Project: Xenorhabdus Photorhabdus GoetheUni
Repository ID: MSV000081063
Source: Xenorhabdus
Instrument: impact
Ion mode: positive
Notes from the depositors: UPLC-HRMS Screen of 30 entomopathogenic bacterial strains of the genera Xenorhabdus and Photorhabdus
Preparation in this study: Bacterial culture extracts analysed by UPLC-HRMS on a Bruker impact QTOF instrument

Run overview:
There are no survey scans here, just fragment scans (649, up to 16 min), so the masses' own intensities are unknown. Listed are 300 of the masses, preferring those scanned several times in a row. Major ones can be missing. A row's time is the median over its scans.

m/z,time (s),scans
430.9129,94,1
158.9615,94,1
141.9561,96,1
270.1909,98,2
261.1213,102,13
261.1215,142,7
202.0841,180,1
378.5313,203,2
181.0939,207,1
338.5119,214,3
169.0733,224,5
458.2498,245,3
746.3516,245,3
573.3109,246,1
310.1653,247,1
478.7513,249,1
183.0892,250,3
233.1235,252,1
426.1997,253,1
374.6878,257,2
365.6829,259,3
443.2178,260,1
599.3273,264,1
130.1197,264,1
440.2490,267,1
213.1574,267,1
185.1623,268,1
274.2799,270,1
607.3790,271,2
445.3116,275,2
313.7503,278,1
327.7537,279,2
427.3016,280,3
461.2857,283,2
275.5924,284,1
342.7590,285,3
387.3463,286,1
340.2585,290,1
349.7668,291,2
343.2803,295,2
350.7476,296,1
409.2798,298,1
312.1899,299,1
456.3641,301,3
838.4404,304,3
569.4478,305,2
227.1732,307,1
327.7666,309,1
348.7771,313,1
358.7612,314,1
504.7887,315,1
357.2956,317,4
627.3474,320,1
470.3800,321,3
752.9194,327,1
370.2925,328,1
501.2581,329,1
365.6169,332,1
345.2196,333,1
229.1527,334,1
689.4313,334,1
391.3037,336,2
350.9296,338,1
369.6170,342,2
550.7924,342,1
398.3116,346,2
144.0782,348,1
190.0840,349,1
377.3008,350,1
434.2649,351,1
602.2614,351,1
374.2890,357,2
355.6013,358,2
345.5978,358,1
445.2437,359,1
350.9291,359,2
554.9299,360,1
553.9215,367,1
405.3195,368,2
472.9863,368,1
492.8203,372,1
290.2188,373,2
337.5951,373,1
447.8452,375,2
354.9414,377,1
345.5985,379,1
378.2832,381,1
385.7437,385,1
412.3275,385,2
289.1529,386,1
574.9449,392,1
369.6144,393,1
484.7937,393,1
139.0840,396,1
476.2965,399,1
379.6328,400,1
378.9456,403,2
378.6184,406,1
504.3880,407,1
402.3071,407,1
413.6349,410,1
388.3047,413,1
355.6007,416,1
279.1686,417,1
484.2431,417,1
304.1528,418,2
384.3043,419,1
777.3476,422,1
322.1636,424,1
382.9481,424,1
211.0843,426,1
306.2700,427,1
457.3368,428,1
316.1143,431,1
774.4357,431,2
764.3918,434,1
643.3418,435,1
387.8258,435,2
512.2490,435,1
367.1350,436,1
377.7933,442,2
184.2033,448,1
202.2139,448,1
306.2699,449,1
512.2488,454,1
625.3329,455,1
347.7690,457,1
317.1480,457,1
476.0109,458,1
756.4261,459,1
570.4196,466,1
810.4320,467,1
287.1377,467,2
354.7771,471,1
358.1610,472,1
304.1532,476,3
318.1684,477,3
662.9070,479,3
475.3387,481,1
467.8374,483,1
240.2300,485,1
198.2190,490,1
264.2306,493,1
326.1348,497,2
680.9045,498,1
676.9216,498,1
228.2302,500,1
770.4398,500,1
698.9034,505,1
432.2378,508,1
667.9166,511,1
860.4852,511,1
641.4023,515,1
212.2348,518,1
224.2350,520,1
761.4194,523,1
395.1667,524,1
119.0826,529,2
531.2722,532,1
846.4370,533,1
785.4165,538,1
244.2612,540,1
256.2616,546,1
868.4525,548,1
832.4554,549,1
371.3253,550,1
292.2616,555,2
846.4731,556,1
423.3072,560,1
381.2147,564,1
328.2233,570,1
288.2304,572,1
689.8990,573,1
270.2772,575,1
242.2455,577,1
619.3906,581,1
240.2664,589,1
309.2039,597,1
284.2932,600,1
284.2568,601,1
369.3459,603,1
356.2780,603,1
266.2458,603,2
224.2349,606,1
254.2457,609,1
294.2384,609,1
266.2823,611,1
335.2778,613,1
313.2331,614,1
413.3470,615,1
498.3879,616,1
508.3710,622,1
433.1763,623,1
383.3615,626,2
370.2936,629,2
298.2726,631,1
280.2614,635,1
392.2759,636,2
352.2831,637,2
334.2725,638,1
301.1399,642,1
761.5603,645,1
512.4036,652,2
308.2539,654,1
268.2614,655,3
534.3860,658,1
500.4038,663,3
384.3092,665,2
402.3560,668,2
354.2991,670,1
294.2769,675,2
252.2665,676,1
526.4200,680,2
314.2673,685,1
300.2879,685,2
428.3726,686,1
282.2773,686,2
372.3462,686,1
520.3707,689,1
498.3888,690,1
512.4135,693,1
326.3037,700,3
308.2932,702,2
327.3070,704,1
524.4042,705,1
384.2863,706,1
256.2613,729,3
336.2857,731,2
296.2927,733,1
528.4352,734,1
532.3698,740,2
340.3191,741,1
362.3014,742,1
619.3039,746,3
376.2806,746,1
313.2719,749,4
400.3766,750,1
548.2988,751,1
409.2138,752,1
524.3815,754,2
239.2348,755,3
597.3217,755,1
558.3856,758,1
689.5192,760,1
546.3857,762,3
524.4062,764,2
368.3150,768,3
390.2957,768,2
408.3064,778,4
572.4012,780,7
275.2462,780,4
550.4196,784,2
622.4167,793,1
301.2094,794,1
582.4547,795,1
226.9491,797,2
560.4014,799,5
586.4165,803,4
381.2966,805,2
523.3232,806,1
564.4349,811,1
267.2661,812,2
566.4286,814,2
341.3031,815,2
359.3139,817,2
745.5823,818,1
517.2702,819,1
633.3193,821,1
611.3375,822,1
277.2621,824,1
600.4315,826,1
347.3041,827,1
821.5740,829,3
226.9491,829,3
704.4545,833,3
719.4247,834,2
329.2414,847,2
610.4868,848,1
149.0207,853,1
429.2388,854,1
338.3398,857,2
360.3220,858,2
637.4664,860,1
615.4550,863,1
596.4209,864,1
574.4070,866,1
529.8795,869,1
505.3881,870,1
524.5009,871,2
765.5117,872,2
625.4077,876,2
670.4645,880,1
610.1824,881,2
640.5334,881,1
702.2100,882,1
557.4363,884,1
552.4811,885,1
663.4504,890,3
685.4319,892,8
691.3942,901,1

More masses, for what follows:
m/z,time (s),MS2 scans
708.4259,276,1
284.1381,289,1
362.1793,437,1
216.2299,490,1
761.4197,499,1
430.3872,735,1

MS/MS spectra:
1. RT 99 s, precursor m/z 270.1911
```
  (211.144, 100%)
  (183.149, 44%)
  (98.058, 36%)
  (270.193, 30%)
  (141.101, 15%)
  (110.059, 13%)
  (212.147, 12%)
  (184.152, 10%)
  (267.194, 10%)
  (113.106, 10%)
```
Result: Tentatively cyclo(L-Leu-Arg), CC(C)CC1NC(=O)C(CCCNC(=N)N)NC1=O or a related isomer (C12H23N5O2, [M+H]+). Class: Carboxylic acids and derivatives.
Annotated peaks:
- m/z 270.193 C12H24N5O2+ precursor
- m/z 211.144 C11H19N2O2+ loss of CH5N3
- m/z 183.149 C10H19N2O+ loss of C2H5N3O
- m/z 141.101 C7H13N2O+
- m/z 113.106 C6H13N2+
- m/z 110.059 C6H8NO+
- m/z 98.058 C5H8NO+

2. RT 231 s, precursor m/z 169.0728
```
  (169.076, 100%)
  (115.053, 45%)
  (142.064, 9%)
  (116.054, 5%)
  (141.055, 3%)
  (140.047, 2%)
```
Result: [M+H]+ of C11H8N2; best candidate, uncertain: Norharman, c1ccc2c(c1)[nH]c1cnccc12. Class: Indoles and derivatives.
Annotated peaks:
- m/z 169.076 C11H9N2+ precursor
- m/z 142.064 C10H8N+ loss of HCN
- m/z 140.047 C10H6N+ loss of CH3N
- m/z 115.053 C9H7+ loss of C2H2N2
Candidates for C11H8N2 [M+H]+, with the chance of each:
- Norharman, c1ccc2c(c1)[nH]c1cnccc12 0.59
- 5-Carboline, c1ccc2c(c1)[nH]c1ccncc12 0.05
- something else 0.36

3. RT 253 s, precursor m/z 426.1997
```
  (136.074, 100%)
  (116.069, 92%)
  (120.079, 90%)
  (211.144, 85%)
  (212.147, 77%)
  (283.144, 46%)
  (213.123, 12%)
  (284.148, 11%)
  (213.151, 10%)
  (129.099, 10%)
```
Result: Likely Phe-Tyr-Pro, NC(Cc1ccccc1)C(=O)NC(Cc1ccc(O)cc1)C(=O)N1CCCC1C(=O)O or a close isomer (C23H27N3O5, [M+H]+). Class: Carboxylic acids and derivatives.
Annotated peaks:
- m/z 211.144 C11H19N2O2+
- m/z 136.074 C8H10NO+
- m/z 129.099 C6H13N2O+
- m/z 120.079 C8H10N+
- m/z 116.069 C5H10NO2+

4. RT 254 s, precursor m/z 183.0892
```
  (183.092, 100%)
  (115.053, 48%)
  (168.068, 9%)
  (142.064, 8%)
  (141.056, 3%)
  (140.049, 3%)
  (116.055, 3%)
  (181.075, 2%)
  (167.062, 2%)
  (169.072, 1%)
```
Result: Best structure, with high confidence: Harman, Cc1nccc2c1[nH]c1ccccc12 (C12H10N2, [M+H]+). Class: Harmala alkaloids.
Annotated peaks:
- m/z 183.092 C12H11N2+ precursor
- m/z 142.064 C10H8N+ loss of C2H3N
- m/z 140.049 C10H6N+ loss of C2H5N
- m/z 115.053 C9H7+ loss of C3H4N2
Candidates for C12H10N2 [M+H]+, with the chance of each:
- Harman, Cc1nccc2c1[nH]c1ccccc12 0.93
- something else 0.07

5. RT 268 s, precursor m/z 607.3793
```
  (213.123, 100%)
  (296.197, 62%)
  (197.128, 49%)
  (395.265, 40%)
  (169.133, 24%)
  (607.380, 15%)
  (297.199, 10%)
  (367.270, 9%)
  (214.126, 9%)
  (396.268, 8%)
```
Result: Tentatively CC(C)C(NC(=O)C1CCCN1)C(=O)NC(C(=O)NC(C(=O)N1CCCC1C(=O)N1CCCC1C(=O)O)C(C)C)C(C)C or a related isomer (C30H50N6O7, [M+H]+). Class: Polypeptides.
Annotated peaks:
- m/z 607.380 C30H51N6O7+ precursor
- m/z 197.128 C10H17N2O2+
- m/z 169.133 C9H17N2O+

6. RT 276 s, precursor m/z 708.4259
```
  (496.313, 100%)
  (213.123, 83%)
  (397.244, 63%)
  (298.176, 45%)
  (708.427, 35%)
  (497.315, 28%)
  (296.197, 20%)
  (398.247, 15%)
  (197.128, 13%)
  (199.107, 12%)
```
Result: Likely CC(C)C(NC(=O)C(NC(=O)C1CCCN1C(=O)C(N)C(C)O)C(C)C)C(=O)NC(C(=O)N1CCCC1C(=O)N1CCCC1C(=O)O)C(C)C or a close isomer (C34H57N7O9, [M+H]+). Class: Polypeptides.
Annotated peaks:
- m/z 708.427 C34H58N7O9+ precursor
- m/z 199.107 C9H15N2O3+

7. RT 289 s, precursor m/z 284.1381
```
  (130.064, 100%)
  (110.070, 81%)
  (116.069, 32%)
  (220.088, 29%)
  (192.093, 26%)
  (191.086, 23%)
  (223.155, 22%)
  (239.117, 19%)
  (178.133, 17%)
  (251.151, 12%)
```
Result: Likely cyclo(L-Trp-L-Pro), O=C1NC(Cc2c[nH]c3ccccc23)C(=O)N2CCCC12 or a close isomer (C16H17N3O2, [M+H]+).
Annotated peaks:
- m/z 239.117 C15H15N2O+ loss of CH3NO
- m/z 191.086 C15H11+ loss of CH7N3O2
- m/z 130.064 C9H8N+
- m/z 116.069 C5H10NO2+
- m/z 110.070 C5H8N3+

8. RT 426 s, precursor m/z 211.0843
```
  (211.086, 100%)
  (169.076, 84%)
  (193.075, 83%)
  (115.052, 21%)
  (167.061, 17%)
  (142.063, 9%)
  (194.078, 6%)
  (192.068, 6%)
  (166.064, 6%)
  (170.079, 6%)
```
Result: Best structure, with high confidence: 1-acetyl beta carboline, CC(=O)c1nccc2c1[nH]c1ccccc12 (C13H10N2O, [M+H]+). Class: Harmala alkaloids.
Annotated peaks:
- m/z 211.086 C13H11N2O+ precursor
- m/z 193.075 C13H9N2+ loss of H2O
- m/z 169.076 C11H9N2+ loss of C2H2O
- m/z 166.064 C12H8N+ loss of CH3NO
- m/z 142.063 C10H8N+ loss of C3H3NO
- m/z 115.052 C9H7+ loss of C4H4N2O
Candidates for C13H10N2O [M+H]+, with the chance of each:
- 1-acetyl beta carboline, CC(=O)c1nccc2c1[nH]c1ccccc12 0.93
- something else 0.07

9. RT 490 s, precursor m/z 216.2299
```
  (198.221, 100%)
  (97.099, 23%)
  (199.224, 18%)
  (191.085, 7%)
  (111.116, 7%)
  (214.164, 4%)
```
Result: A weak lead: SPB 13:0;O, C13H29NO, [M+H]+. A better scan would help confirm this.
Annotated peaks:
- m/z 198.221 C13H28N+ loss of H2O
- m/z 111.116 C8H15+
- m/z 97.099 C7H13+

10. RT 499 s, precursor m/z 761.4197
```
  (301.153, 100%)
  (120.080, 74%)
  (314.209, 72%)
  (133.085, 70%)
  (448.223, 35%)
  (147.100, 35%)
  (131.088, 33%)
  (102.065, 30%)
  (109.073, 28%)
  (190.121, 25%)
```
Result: Tentatively xentrivalpeptide Q, CC(C)C(NC(=O)Cc1ccccc1)C(=O)NC1C(=O)NC(Cc2ccccc2)C(=O)N2CCCC2C(=O)NC(C(C)C)C(=O)NC(C(C)C)C(=O)OC1C or a related isomer (C41H56N6O8, [M+H]+).
Annotated peaks:
- m/z 314.209 C20H28NO2+
- m/z 190.121 C12H16NO+
- m/z 147.100 C7H15O3+
- m/z 120.080 C8H10N+
- m/z 109.073 C6H9N2+
- m/z 102.065 C3H8N3O+
Candidates for C41H56N6O8 [M+H]+, with the chance of each:
- xentrivalpeptide Q, CC(C)C(NC(=O)Cc1ccccc1)C(=O)NC1C(=O)NC(Cc2ccccc2)C(=O)N2CCCC2C(=O)NC(C(C)C)C(=O)NC(C(C)C)C(=O)OC1C 0.43
- something else 0.57

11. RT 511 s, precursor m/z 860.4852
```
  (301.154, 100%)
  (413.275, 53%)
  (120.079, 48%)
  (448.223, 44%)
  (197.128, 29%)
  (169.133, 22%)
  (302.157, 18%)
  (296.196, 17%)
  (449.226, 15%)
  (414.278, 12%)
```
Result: Tentatively xentrivalpeptide A, CC(C)C(NC(=O)Cc1ccccc1)C(=O)NC1C(=O)NC(Cc2ccccc2)C(=O)N2CCCC2C(=O)NC(C(C)C)C(=O)NC(C(C)C)C(=O)NC(C(C)C)C(=O)OC1C or a related isomer (C46H65N7O9, [M+H]+).
Annotated peaks:
- m/z 197.128 C10H17N2O2+
- m/z 169.133 C9H17N2O+
- m/z 120.079 C8H10N+
Candidates for C46H65N7O9 [M+H]+, with the chance of each:
- xentrivalpeptide A, CC(C)C(NC(=O)Cc1ccccc1)C(=O)NC1C(=O)NC(Cc2ccccc2)C(=O)N2CCCC2C(=O)NC(C(C)C)C(=O)NC(C(C)C)C(=O)NC(C(C)C)C(=O)OC1C 0.14
- something else 0.86

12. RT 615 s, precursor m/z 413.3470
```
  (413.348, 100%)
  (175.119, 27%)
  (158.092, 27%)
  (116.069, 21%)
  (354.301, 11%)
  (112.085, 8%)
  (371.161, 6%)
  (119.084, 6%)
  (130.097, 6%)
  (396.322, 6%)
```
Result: [M+H]+ of C22H44N4O3. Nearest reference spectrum C16:0 N-Acyl Arginine, CCCCCCCCCCCCCCCC(=O)NC(CCCN=C(N)N)C(=O)O; the fit is partial, so an isomer is as likely. Chain isomers are possible.
Annotated peaks:
- m/z 413.348 C22H45N4O3+ precursor
- m/z 396.322 C22H42N3O3+ loss of NH3
- m/z 354.301 C21H40NO3+ loss of CH5N3
- m/z 130.097 C5H12N3O+
- m/z 116.069 C5H10NO2+
- m/z 112.085 C5H10N3+

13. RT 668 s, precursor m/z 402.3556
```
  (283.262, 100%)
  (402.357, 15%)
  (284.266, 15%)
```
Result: Likely 2-hexadecanoyloxyethyl-bis(2-hydroxyethyl)-methylazanium, CCCCCCCCCCCCCCCC(=O)OCC[N+](C)(CCO)CCO or a close isomer (C23H48NO4, [M]+).
Annotated peaks:
- m/z 402.357 C23H48NO4+ precursor
- m/z 283.262 C18H35O2+

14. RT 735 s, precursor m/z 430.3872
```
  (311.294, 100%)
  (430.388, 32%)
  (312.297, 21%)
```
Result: Tentatively bis(2-hydroxyethyl)-methyl-(2-octadecanoyloxyethyl)azanium, CCCCCCCCCCCCCCCCCC(=O)OCC[N+](C)(CCO)CCO or a related isomer (C25H52NO4, [M]+).
Annotated peaks:
- m/z 430.388 C25H52NO4+ precursor
- m/z 311.294 C20H39O2+

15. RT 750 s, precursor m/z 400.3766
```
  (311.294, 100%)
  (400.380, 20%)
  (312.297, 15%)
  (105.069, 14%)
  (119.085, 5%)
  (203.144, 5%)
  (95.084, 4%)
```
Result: Tentatively 2-hydroxyethyl-dimethyl-(2-octadecanoyloxyethyl)azanium, CCCCCCCCCCCCCCCCCC(=O)OCC[N+](C)(C)CCO or a related isomer (C24H50NO3, [M]+).
Annotated peaks:
- m/z 311.294 C20H39O2+ loss of C4H11NO
- m/z 119.085 C9H11+
- m/z 105.069 C8H9+

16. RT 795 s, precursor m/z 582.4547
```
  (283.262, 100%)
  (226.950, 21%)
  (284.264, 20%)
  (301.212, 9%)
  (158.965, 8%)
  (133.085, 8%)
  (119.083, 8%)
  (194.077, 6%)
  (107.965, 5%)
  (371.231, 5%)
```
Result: Tentatively CCCCCCCCCCCCCCCC(=O)OCCOCCOCCOCCOCCOCCOCCO or a related isomer (C30H60O9, [M+NH4]+). Class: Fatty Acyls. A better scan would help confirm this.
Annotated peaks:
- m/z 301.212 C20H29O2+
- m/z 283.262 C18H35O2+
- m/z 133.085 C6H13O3+
- m/z 119.083 C9H11+

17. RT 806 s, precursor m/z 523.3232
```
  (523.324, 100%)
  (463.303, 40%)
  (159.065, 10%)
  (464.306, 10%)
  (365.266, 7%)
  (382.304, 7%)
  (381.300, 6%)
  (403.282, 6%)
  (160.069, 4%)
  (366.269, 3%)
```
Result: Tentatively 2,3-diacetyloxypropyl 12-acetyloxyoctadecanoate, CCCCCCC(CCCCCCCCCCC(=O)OCC(COC(C)=O)OC(C)=O)OC(C)=O or a related isomer (C27H48O8, [M+Na]+).
Annotated peaks:
- m/z 523.324 C27H48NaO8+ precursor
- m/z 381.300 C23H41O4+
- m/z 159.065 C7H11O4+
Candidates for C27H48O8 [M+Na]+, with the chance of each:
- 2,3-diacetyloxypropyl 12-acetyloxyoctadecanoate, CCCCCCC(CCCCCCCCCCC(=O)OCC(COC(C)=O)OC(C)=O)OC(C)=O 0.37
- 1,3-diacetyloxypropan-2-yl 12-acetyloxyoctadecanoate, CCCCCCC(CCCCCCCCCCC(=O)OC(COC(C)=O)COC(C)=O)OC(C)=O 0.07
- CCCCCCCC(CCCCCCCCCC(=O)OCC(COC(C)=O)OC(C)=O)OC(C)=O 0.06
- 2,3-diacetyloxypropyl 3-acetyloxyoctadecanoate, CCCCCCCCCCCCCCCC(CC(=O)OCC(COC(C)=O)OC(C)=O)OC(C)=O 0.03
- something else 0.47

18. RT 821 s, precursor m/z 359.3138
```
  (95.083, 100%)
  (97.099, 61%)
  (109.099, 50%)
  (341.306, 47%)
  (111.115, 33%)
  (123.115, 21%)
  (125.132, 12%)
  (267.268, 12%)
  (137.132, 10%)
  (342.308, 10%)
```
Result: Probably MG 18:0, C21H42O4, as [M+H]+.
Annotated peaks:
- m/z 341.306 C21H41O3+ loss of H2O
- m/z 267.268 C18H35O+ loss of C3H8O3
- m/z 137.132 C10H17+
- m/z 125.132 C9H17+
- m/z 123.115 C9H15+
- m/z 111.115 C8H15+
- m/z 109.099 C8H13+
- m/z 97.099 C7H13+
- m/z 95.083 C7H11+

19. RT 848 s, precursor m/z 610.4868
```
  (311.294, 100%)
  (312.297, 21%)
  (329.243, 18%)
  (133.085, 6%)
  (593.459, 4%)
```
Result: Tentatively CCCCCCCCCCCCCCCCCC(=O)OCCOCCOCCOCCOCCOCCOCCO or a related isomer (C32H64O9, [M+NH4]+). Class: Fatty Acyls.
Annotated peaks:
- m/z 329.243 C22H33O2+
- m/z 311.294 C20H39O2+

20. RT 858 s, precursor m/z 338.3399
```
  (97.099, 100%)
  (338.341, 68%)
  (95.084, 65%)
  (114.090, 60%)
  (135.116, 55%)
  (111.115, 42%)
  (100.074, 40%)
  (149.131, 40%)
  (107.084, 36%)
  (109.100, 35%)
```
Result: Level 3: C22H43NO | [M+H]+ | FA 22:1 amide or isomer. Double-bond position and branching are not determined. Class: fatty acid amide.
Annotated peaks:
- m/z 338.341 C22H44NO+ precursor
- m/z 149.131 C11H17+
- m/z 135.116 C10H15+
- m/z 114.090 C6H12NO+
- m/z 111.115 C8H15+
- m/z 109.100 C8H13+
- m/z 107.084 C8H11+
- m/z 100.074 C5H10NO+
- m/z 97.099 C7H13+
- m/z 95.084 C7H11+

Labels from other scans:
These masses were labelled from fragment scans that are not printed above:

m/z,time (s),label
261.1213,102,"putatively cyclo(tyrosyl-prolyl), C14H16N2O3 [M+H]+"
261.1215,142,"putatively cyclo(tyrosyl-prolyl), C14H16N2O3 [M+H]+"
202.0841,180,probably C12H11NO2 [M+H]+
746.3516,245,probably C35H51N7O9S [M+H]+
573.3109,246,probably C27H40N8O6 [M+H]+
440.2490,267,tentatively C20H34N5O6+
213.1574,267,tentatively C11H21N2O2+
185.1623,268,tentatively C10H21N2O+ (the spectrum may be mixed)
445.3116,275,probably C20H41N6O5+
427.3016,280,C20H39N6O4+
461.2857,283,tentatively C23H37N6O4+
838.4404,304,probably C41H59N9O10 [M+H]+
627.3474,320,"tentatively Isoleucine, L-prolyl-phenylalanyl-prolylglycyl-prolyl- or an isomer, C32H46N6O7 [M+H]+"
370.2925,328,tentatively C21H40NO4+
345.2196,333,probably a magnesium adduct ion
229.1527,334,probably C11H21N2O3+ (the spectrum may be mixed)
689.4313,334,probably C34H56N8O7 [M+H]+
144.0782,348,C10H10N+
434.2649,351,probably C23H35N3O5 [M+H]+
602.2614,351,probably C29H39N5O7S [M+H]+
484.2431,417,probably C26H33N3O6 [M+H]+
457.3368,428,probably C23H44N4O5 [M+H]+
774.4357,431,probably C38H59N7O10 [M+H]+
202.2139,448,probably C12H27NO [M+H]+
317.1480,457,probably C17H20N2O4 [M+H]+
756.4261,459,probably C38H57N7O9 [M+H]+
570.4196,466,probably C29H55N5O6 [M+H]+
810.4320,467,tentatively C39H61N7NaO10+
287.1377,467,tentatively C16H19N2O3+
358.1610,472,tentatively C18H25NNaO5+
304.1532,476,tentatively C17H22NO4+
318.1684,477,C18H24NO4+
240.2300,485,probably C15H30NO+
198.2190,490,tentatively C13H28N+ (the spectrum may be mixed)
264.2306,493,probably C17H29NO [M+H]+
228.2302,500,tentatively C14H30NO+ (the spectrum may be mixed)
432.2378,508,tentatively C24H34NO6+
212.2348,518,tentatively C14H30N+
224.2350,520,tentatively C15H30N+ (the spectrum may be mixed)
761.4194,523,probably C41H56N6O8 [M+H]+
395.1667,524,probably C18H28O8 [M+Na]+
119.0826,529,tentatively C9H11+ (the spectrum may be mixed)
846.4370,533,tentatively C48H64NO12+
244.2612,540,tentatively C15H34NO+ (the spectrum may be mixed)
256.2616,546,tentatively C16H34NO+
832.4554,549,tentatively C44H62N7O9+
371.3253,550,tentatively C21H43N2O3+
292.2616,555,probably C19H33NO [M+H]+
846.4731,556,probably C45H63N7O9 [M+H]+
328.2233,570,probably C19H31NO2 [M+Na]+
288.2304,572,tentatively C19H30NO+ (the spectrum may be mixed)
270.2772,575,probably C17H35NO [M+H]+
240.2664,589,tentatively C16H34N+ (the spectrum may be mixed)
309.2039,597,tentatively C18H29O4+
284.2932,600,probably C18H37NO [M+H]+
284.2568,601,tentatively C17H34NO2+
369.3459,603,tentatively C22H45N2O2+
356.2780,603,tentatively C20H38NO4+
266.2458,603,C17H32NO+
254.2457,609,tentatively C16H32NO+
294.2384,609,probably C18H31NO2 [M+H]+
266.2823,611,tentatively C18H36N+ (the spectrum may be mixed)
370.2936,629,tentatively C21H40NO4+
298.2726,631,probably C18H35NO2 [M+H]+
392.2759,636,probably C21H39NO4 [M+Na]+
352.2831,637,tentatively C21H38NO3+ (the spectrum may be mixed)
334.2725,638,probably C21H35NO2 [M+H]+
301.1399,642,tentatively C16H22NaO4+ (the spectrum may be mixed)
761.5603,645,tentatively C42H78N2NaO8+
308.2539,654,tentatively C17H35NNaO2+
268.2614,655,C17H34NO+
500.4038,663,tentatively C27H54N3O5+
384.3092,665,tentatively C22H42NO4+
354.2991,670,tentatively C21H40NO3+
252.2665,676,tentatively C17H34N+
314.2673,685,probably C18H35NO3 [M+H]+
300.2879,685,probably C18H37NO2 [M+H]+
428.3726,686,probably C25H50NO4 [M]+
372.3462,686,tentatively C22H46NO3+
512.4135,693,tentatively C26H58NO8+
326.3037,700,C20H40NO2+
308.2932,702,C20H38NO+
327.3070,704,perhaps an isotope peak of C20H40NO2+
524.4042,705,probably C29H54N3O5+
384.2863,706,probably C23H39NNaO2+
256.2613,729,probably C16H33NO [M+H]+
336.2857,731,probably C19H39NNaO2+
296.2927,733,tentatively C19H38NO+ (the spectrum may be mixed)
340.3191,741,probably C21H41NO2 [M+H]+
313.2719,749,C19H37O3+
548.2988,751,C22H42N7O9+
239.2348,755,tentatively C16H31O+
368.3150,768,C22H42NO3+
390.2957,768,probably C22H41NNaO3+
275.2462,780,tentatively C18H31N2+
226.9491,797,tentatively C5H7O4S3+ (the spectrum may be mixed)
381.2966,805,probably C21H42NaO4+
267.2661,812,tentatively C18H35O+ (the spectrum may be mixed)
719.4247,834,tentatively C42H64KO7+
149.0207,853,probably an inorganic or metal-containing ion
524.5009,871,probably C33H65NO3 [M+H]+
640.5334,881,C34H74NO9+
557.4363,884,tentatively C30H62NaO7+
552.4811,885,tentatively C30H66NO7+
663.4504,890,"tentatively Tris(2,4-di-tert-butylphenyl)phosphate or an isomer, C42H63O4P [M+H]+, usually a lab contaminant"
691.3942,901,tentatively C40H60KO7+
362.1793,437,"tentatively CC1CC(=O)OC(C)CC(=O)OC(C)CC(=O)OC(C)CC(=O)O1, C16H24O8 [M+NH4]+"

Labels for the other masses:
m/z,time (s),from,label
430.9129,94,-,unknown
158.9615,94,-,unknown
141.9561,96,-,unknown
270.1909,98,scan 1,"tentatively cyclo(L-Leu-Arg) or an isomer, C12H23N5O2 [M+H]+"
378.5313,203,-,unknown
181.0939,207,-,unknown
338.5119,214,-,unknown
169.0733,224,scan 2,"tentatively Norharman, C11H8N2 [M+H]+"
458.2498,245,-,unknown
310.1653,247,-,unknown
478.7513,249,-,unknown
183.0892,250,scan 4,"Harman, C12H10N2 [M+H]+"
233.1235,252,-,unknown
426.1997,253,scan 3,"likely Phe-Tyr-Pro or an isomer, C23H27N3O5 [M+H]+"
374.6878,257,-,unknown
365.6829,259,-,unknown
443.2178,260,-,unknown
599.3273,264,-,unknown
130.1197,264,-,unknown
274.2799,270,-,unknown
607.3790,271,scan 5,"tentatively CC(C)C(NC(=O)C1CCCN1)C(=O)NC(C(=O)NC(C(=O)N1CCCC1C(=O)N1CCCC1C(=O)O)C(C)C)C(C)C or an isomer, C30H50N6O7 [M+H]+"
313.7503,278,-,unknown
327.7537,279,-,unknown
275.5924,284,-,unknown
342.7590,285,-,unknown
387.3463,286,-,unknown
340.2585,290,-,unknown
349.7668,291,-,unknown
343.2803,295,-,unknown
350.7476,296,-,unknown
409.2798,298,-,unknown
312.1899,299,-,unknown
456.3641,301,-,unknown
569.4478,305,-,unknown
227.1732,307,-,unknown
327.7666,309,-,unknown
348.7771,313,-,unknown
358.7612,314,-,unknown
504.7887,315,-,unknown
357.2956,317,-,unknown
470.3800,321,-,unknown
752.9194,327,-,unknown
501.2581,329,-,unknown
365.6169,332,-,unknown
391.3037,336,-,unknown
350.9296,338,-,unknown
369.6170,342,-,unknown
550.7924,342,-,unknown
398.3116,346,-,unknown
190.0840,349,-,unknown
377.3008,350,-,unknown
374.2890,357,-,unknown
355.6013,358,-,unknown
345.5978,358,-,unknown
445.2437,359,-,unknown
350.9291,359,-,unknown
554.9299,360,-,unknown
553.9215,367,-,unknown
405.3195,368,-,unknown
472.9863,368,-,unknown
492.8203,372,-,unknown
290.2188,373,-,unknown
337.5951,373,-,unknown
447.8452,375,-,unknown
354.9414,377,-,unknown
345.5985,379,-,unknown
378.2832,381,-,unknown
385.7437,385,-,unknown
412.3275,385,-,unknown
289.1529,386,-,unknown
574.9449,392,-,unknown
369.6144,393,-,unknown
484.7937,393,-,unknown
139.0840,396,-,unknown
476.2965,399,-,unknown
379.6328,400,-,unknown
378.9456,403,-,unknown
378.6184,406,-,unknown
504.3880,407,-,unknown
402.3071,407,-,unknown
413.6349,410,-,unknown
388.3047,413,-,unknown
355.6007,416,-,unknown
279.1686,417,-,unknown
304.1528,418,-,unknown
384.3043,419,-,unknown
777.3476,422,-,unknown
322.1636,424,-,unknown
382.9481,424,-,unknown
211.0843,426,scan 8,"1-acetyl beta carboline, C13H10N2O [M+H]+"
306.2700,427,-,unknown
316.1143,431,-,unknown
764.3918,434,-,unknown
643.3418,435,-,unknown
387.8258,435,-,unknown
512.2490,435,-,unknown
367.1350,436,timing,probably [M+Na]+ of the molecule that gives 362.1793 (tentatively CC1CC(=O)OC(C)CC(=O)OC(C)CC(=O)OC(C)CC(=O)O1)
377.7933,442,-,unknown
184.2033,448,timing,probably [M+H-H2O]+ of the molecule that gives 202.2139 (C12H27NO)
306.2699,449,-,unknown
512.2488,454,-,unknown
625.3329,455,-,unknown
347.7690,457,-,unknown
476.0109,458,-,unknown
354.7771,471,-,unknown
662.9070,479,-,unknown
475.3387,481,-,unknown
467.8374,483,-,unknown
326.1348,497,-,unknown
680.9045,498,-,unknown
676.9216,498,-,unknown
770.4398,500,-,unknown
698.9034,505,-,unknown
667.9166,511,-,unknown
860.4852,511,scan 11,"tentatively xentrivalpeptide A or an isomer, C46H65N7O9 [M+H]+"
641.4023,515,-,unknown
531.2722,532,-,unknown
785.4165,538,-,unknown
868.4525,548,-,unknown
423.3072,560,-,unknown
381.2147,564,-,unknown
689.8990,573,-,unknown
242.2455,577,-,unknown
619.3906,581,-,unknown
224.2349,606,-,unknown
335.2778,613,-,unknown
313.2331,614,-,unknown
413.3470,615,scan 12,"tentatively C16:0 N-Acyl Arginine or an isomer, C22H44N4O3 [M+H]+"
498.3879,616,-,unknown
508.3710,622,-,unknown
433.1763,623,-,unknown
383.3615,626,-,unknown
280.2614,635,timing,probably [M+H-H2O]+ of the molecule that gives 298.2726 (C18H35NO2)
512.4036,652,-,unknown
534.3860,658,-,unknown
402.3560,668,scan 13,"likely 2-hexadecanoyloxyethyl-bis(2-hydroxyethyl)-methylazanium or an isomer, C23H48NO4 [M]+, usually a lab contaminant"
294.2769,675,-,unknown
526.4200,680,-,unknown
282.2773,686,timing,probably [M+H-H2O]+ of the molecule that gives 300.2879 (C18H37NO2)
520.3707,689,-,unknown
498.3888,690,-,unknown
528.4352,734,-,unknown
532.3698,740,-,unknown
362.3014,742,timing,probably [M+Na]+ of the molecule that gives 340.3191 (C21H41NO2)
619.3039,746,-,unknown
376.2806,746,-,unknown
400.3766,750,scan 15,"tentatively 2-hydroxyethyl-dimethyl-(2-octadecanoyloxyethyl)azanium or an isomer, C24H50NO3 [M]+, usually a lab contaminant"
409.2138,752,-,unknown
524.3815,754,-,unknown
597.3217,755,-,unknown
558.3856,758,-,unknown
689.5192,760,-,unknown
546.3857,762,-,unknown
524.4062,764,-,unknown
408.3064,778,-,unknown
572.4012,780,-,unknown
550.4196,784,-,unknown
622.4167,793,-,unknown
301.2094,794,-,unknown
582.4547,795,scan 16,"tentatively CCCCCCCCCCCCCCCC(=O)OCCOCCOCCOCCOCCOCCOCCO or an isomer, C30H60O9 [M+NH4]+, usually a lab contaminant"
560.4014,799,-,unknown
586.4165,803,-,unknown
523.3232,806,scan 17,"tentatively 2,3-diacetyloxypropyl 12-acetyloxyoctadecanoate or an isomer, C27H48O8 [M+Na]+"
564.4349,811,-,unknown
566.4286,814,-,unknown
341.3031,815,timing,probably [M+H-H2O]+ of the molecule that gives 359.3139 (likely MG 18:0)
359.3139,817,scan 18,"likely MG 18:0, C21H42O4 [M+H]+"
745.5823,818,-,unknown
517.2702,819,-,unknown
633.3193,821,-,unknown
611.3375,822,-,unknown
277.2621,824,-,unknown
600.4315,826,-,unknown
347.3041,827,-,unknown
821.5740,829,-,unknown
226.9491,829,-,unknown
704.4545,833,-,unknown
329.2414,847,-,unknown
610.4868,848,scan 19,"tentatively CCCCCCCCCCCCCCCCCC(=O)OCCOCCOCCOCCOCCOCCOCCO or an isomer, C32H64O9 [M+NH4]+, usually a lab contaminant"
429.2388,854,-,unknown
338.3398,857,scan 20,"tentatively FA 22:1 amide or an isomer, C22H43NO [M+H]+, usually a lab contaminant"
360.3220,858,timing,"probably [M+Na]+ of the molecule that gives 338.3398 (tentatively FA 22:1 amide or an isomer), usually a lab contaminant"
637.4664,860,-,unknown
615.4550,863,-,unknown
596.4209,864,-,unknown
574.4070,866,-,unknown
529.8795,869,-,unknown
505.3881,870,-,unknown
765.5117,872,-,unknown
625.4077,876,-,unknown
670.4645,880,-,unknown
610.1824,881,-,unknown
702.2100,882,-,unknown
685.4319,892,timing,"probably [M+Na]+ of the molecule that gives 663.4504 (tentatively Tris(2,4-di-tert-butylphenyl)phosphate or an isomer), usually a lab contaminant"
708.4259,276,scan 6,"likely CC(C)C(NC(=O)C(NC(=O)C1CCCN1C(=O)C(N)C(C)O)C(C)C)C(=O)NC(C(=O)N1CCCC1C(=O)N1CCCC1C(=O)O)C(C)C or an isomer, C34H57N7O9 [M+H]+"
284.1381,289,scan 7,"likely cyclo(L-Trp-L-Pro) or an isomer, C16H17N3O2 [M+H]+"
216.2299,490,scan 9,"tentatively SPB 13:0;O, C13H29NO [M+H]+"
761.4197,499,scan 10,"tentatively xentrivalpeptide Q or an isomer, C41H56N6O8 [M+H]+"
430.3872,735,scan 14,"tentatively bis(2-hydroxyethyl)-methyl-(2-octadecanoyloxyethyl)azanium or an isomer, C25H52NO4 [M]+, usually a lab contaminant"

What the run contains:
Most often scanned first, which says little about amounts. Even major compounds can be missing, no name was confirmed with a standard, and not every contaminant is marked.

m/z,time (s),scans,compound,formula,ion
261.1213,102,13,putatively cyclo(tyrosyl-prolyl),C14H16N2O3,[M+H]+
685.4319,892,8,"tentatively Tris(2,4-di-tert-butylphenyl)phosphate or an isomer, usually a lab contaminant",C42H63O4P,probably [M+Na]+
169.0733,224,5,tentatively Norharman,C11H8N2,[M+H]+
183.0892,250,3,Harman,C12H10N2,[M+H]+
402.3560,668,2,"likely 2-hexadecanoyloxyethyl-bis(2-hydroxyethyl)-methylazanium or an isomer, usually a lab contaminant",C23H48NO4,[M]+
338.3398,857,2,"tentatively FA 22:1 amide or an isomer, usually a lab contaminant",C22H43NO,[M+H]+
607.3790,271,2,tentatively CC(C)C(NC(=O)C1CCCN1)C(=O)NC(C(=O)NC(C(=O)N1CCCC1C(=O)N1CCCC1C(=O)O)C(C)C)C(C)C or an isomer,C30H50N6O7,[M+H]+
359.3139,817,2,likely MG 18:0,C21H42O4,[M+H]+
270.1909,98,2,tentatively cyclo(L-Leu-Arg) or an isomer,C12H23N5O2,[M+H]+
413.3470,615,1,tentatively C16:0 N-Acyl Arginine or an isomer,C22H44N4O3,[M+H]+
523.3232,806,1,"tentatively 2,3-diacetyloxypropyl 12-acetyloxyoctadecanoate or an isomer",C27H48O8,[M+Na]+
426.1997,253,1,likely Phe-Tyr-Pro or an isomer,C23H27N3O5,[M+H]+
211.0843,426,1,1-acetyl beta carboline,C13H10N2O,[M+H]+
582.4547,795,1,"tentatively CCCCCCCCCCCCCCCC(=O)OCCOCCOCCOCCOCCOCCOCCO or an isomer, usually a lab contaminant",C30H60O9,[M+NH4]+
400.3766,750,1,"tentatively 2-hydroxyethyl-dimethyl-(2-octadecanoyloxyethyl)azanium or an isomer, usually a lab contaminant",C24H50NO3,[M]+
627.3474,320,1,"tentatively Isoleucine, L-prolyl-phenylalanyl-prolylglycyl-prolyl- or an isomer",C32H46N6O7,[M+H]+
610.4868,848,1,"tentatively CCCCCCCCCCCCCCCCCC(=O)OCCOCCOCCOCCOCCOCCOCCO or an isomer, usually a lab contaminant",C32H64O9,[M+NH4]+
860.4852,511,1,tentatively xentrivalpeptide A or an isomer,C46H65N7O9,[M+H]+
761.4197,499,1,tentatively xentrivalpeptide Q or an isomer,C41H56N6O8,[M+H]+
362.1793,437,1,tentatively CC1CC(=O)OC(C)CC(=O)OC(C)CC(=O)OC(C)CC(=O)O1,C16H24O8,[M+NH4]+
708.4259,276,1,likely CC(C)C(NC(=O)C(NC(=O)C1CCCN1C(=O)C(N)C(C)O)C(C)C)C(=O)NC(C(=O)N1CCCC1C(=O)N1CCCC1C(=O)O)C(C)C or an isomer,C34H57N7O9,[M+H]+
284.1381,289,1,likely cyclo(L-Trp-L-Pro) or an isomer,C16H17N3O2,[M+H]+
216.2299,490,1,tentatively SPB 13:0;O,C13H29NO,[M+H]+
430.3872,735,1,"tentatively bis(2-hydroxyethyl)-methyl-(2-octadecanoyloxyethyl)azanium or an isomer, usually a lab contaminant",C25H52NO4,[M]+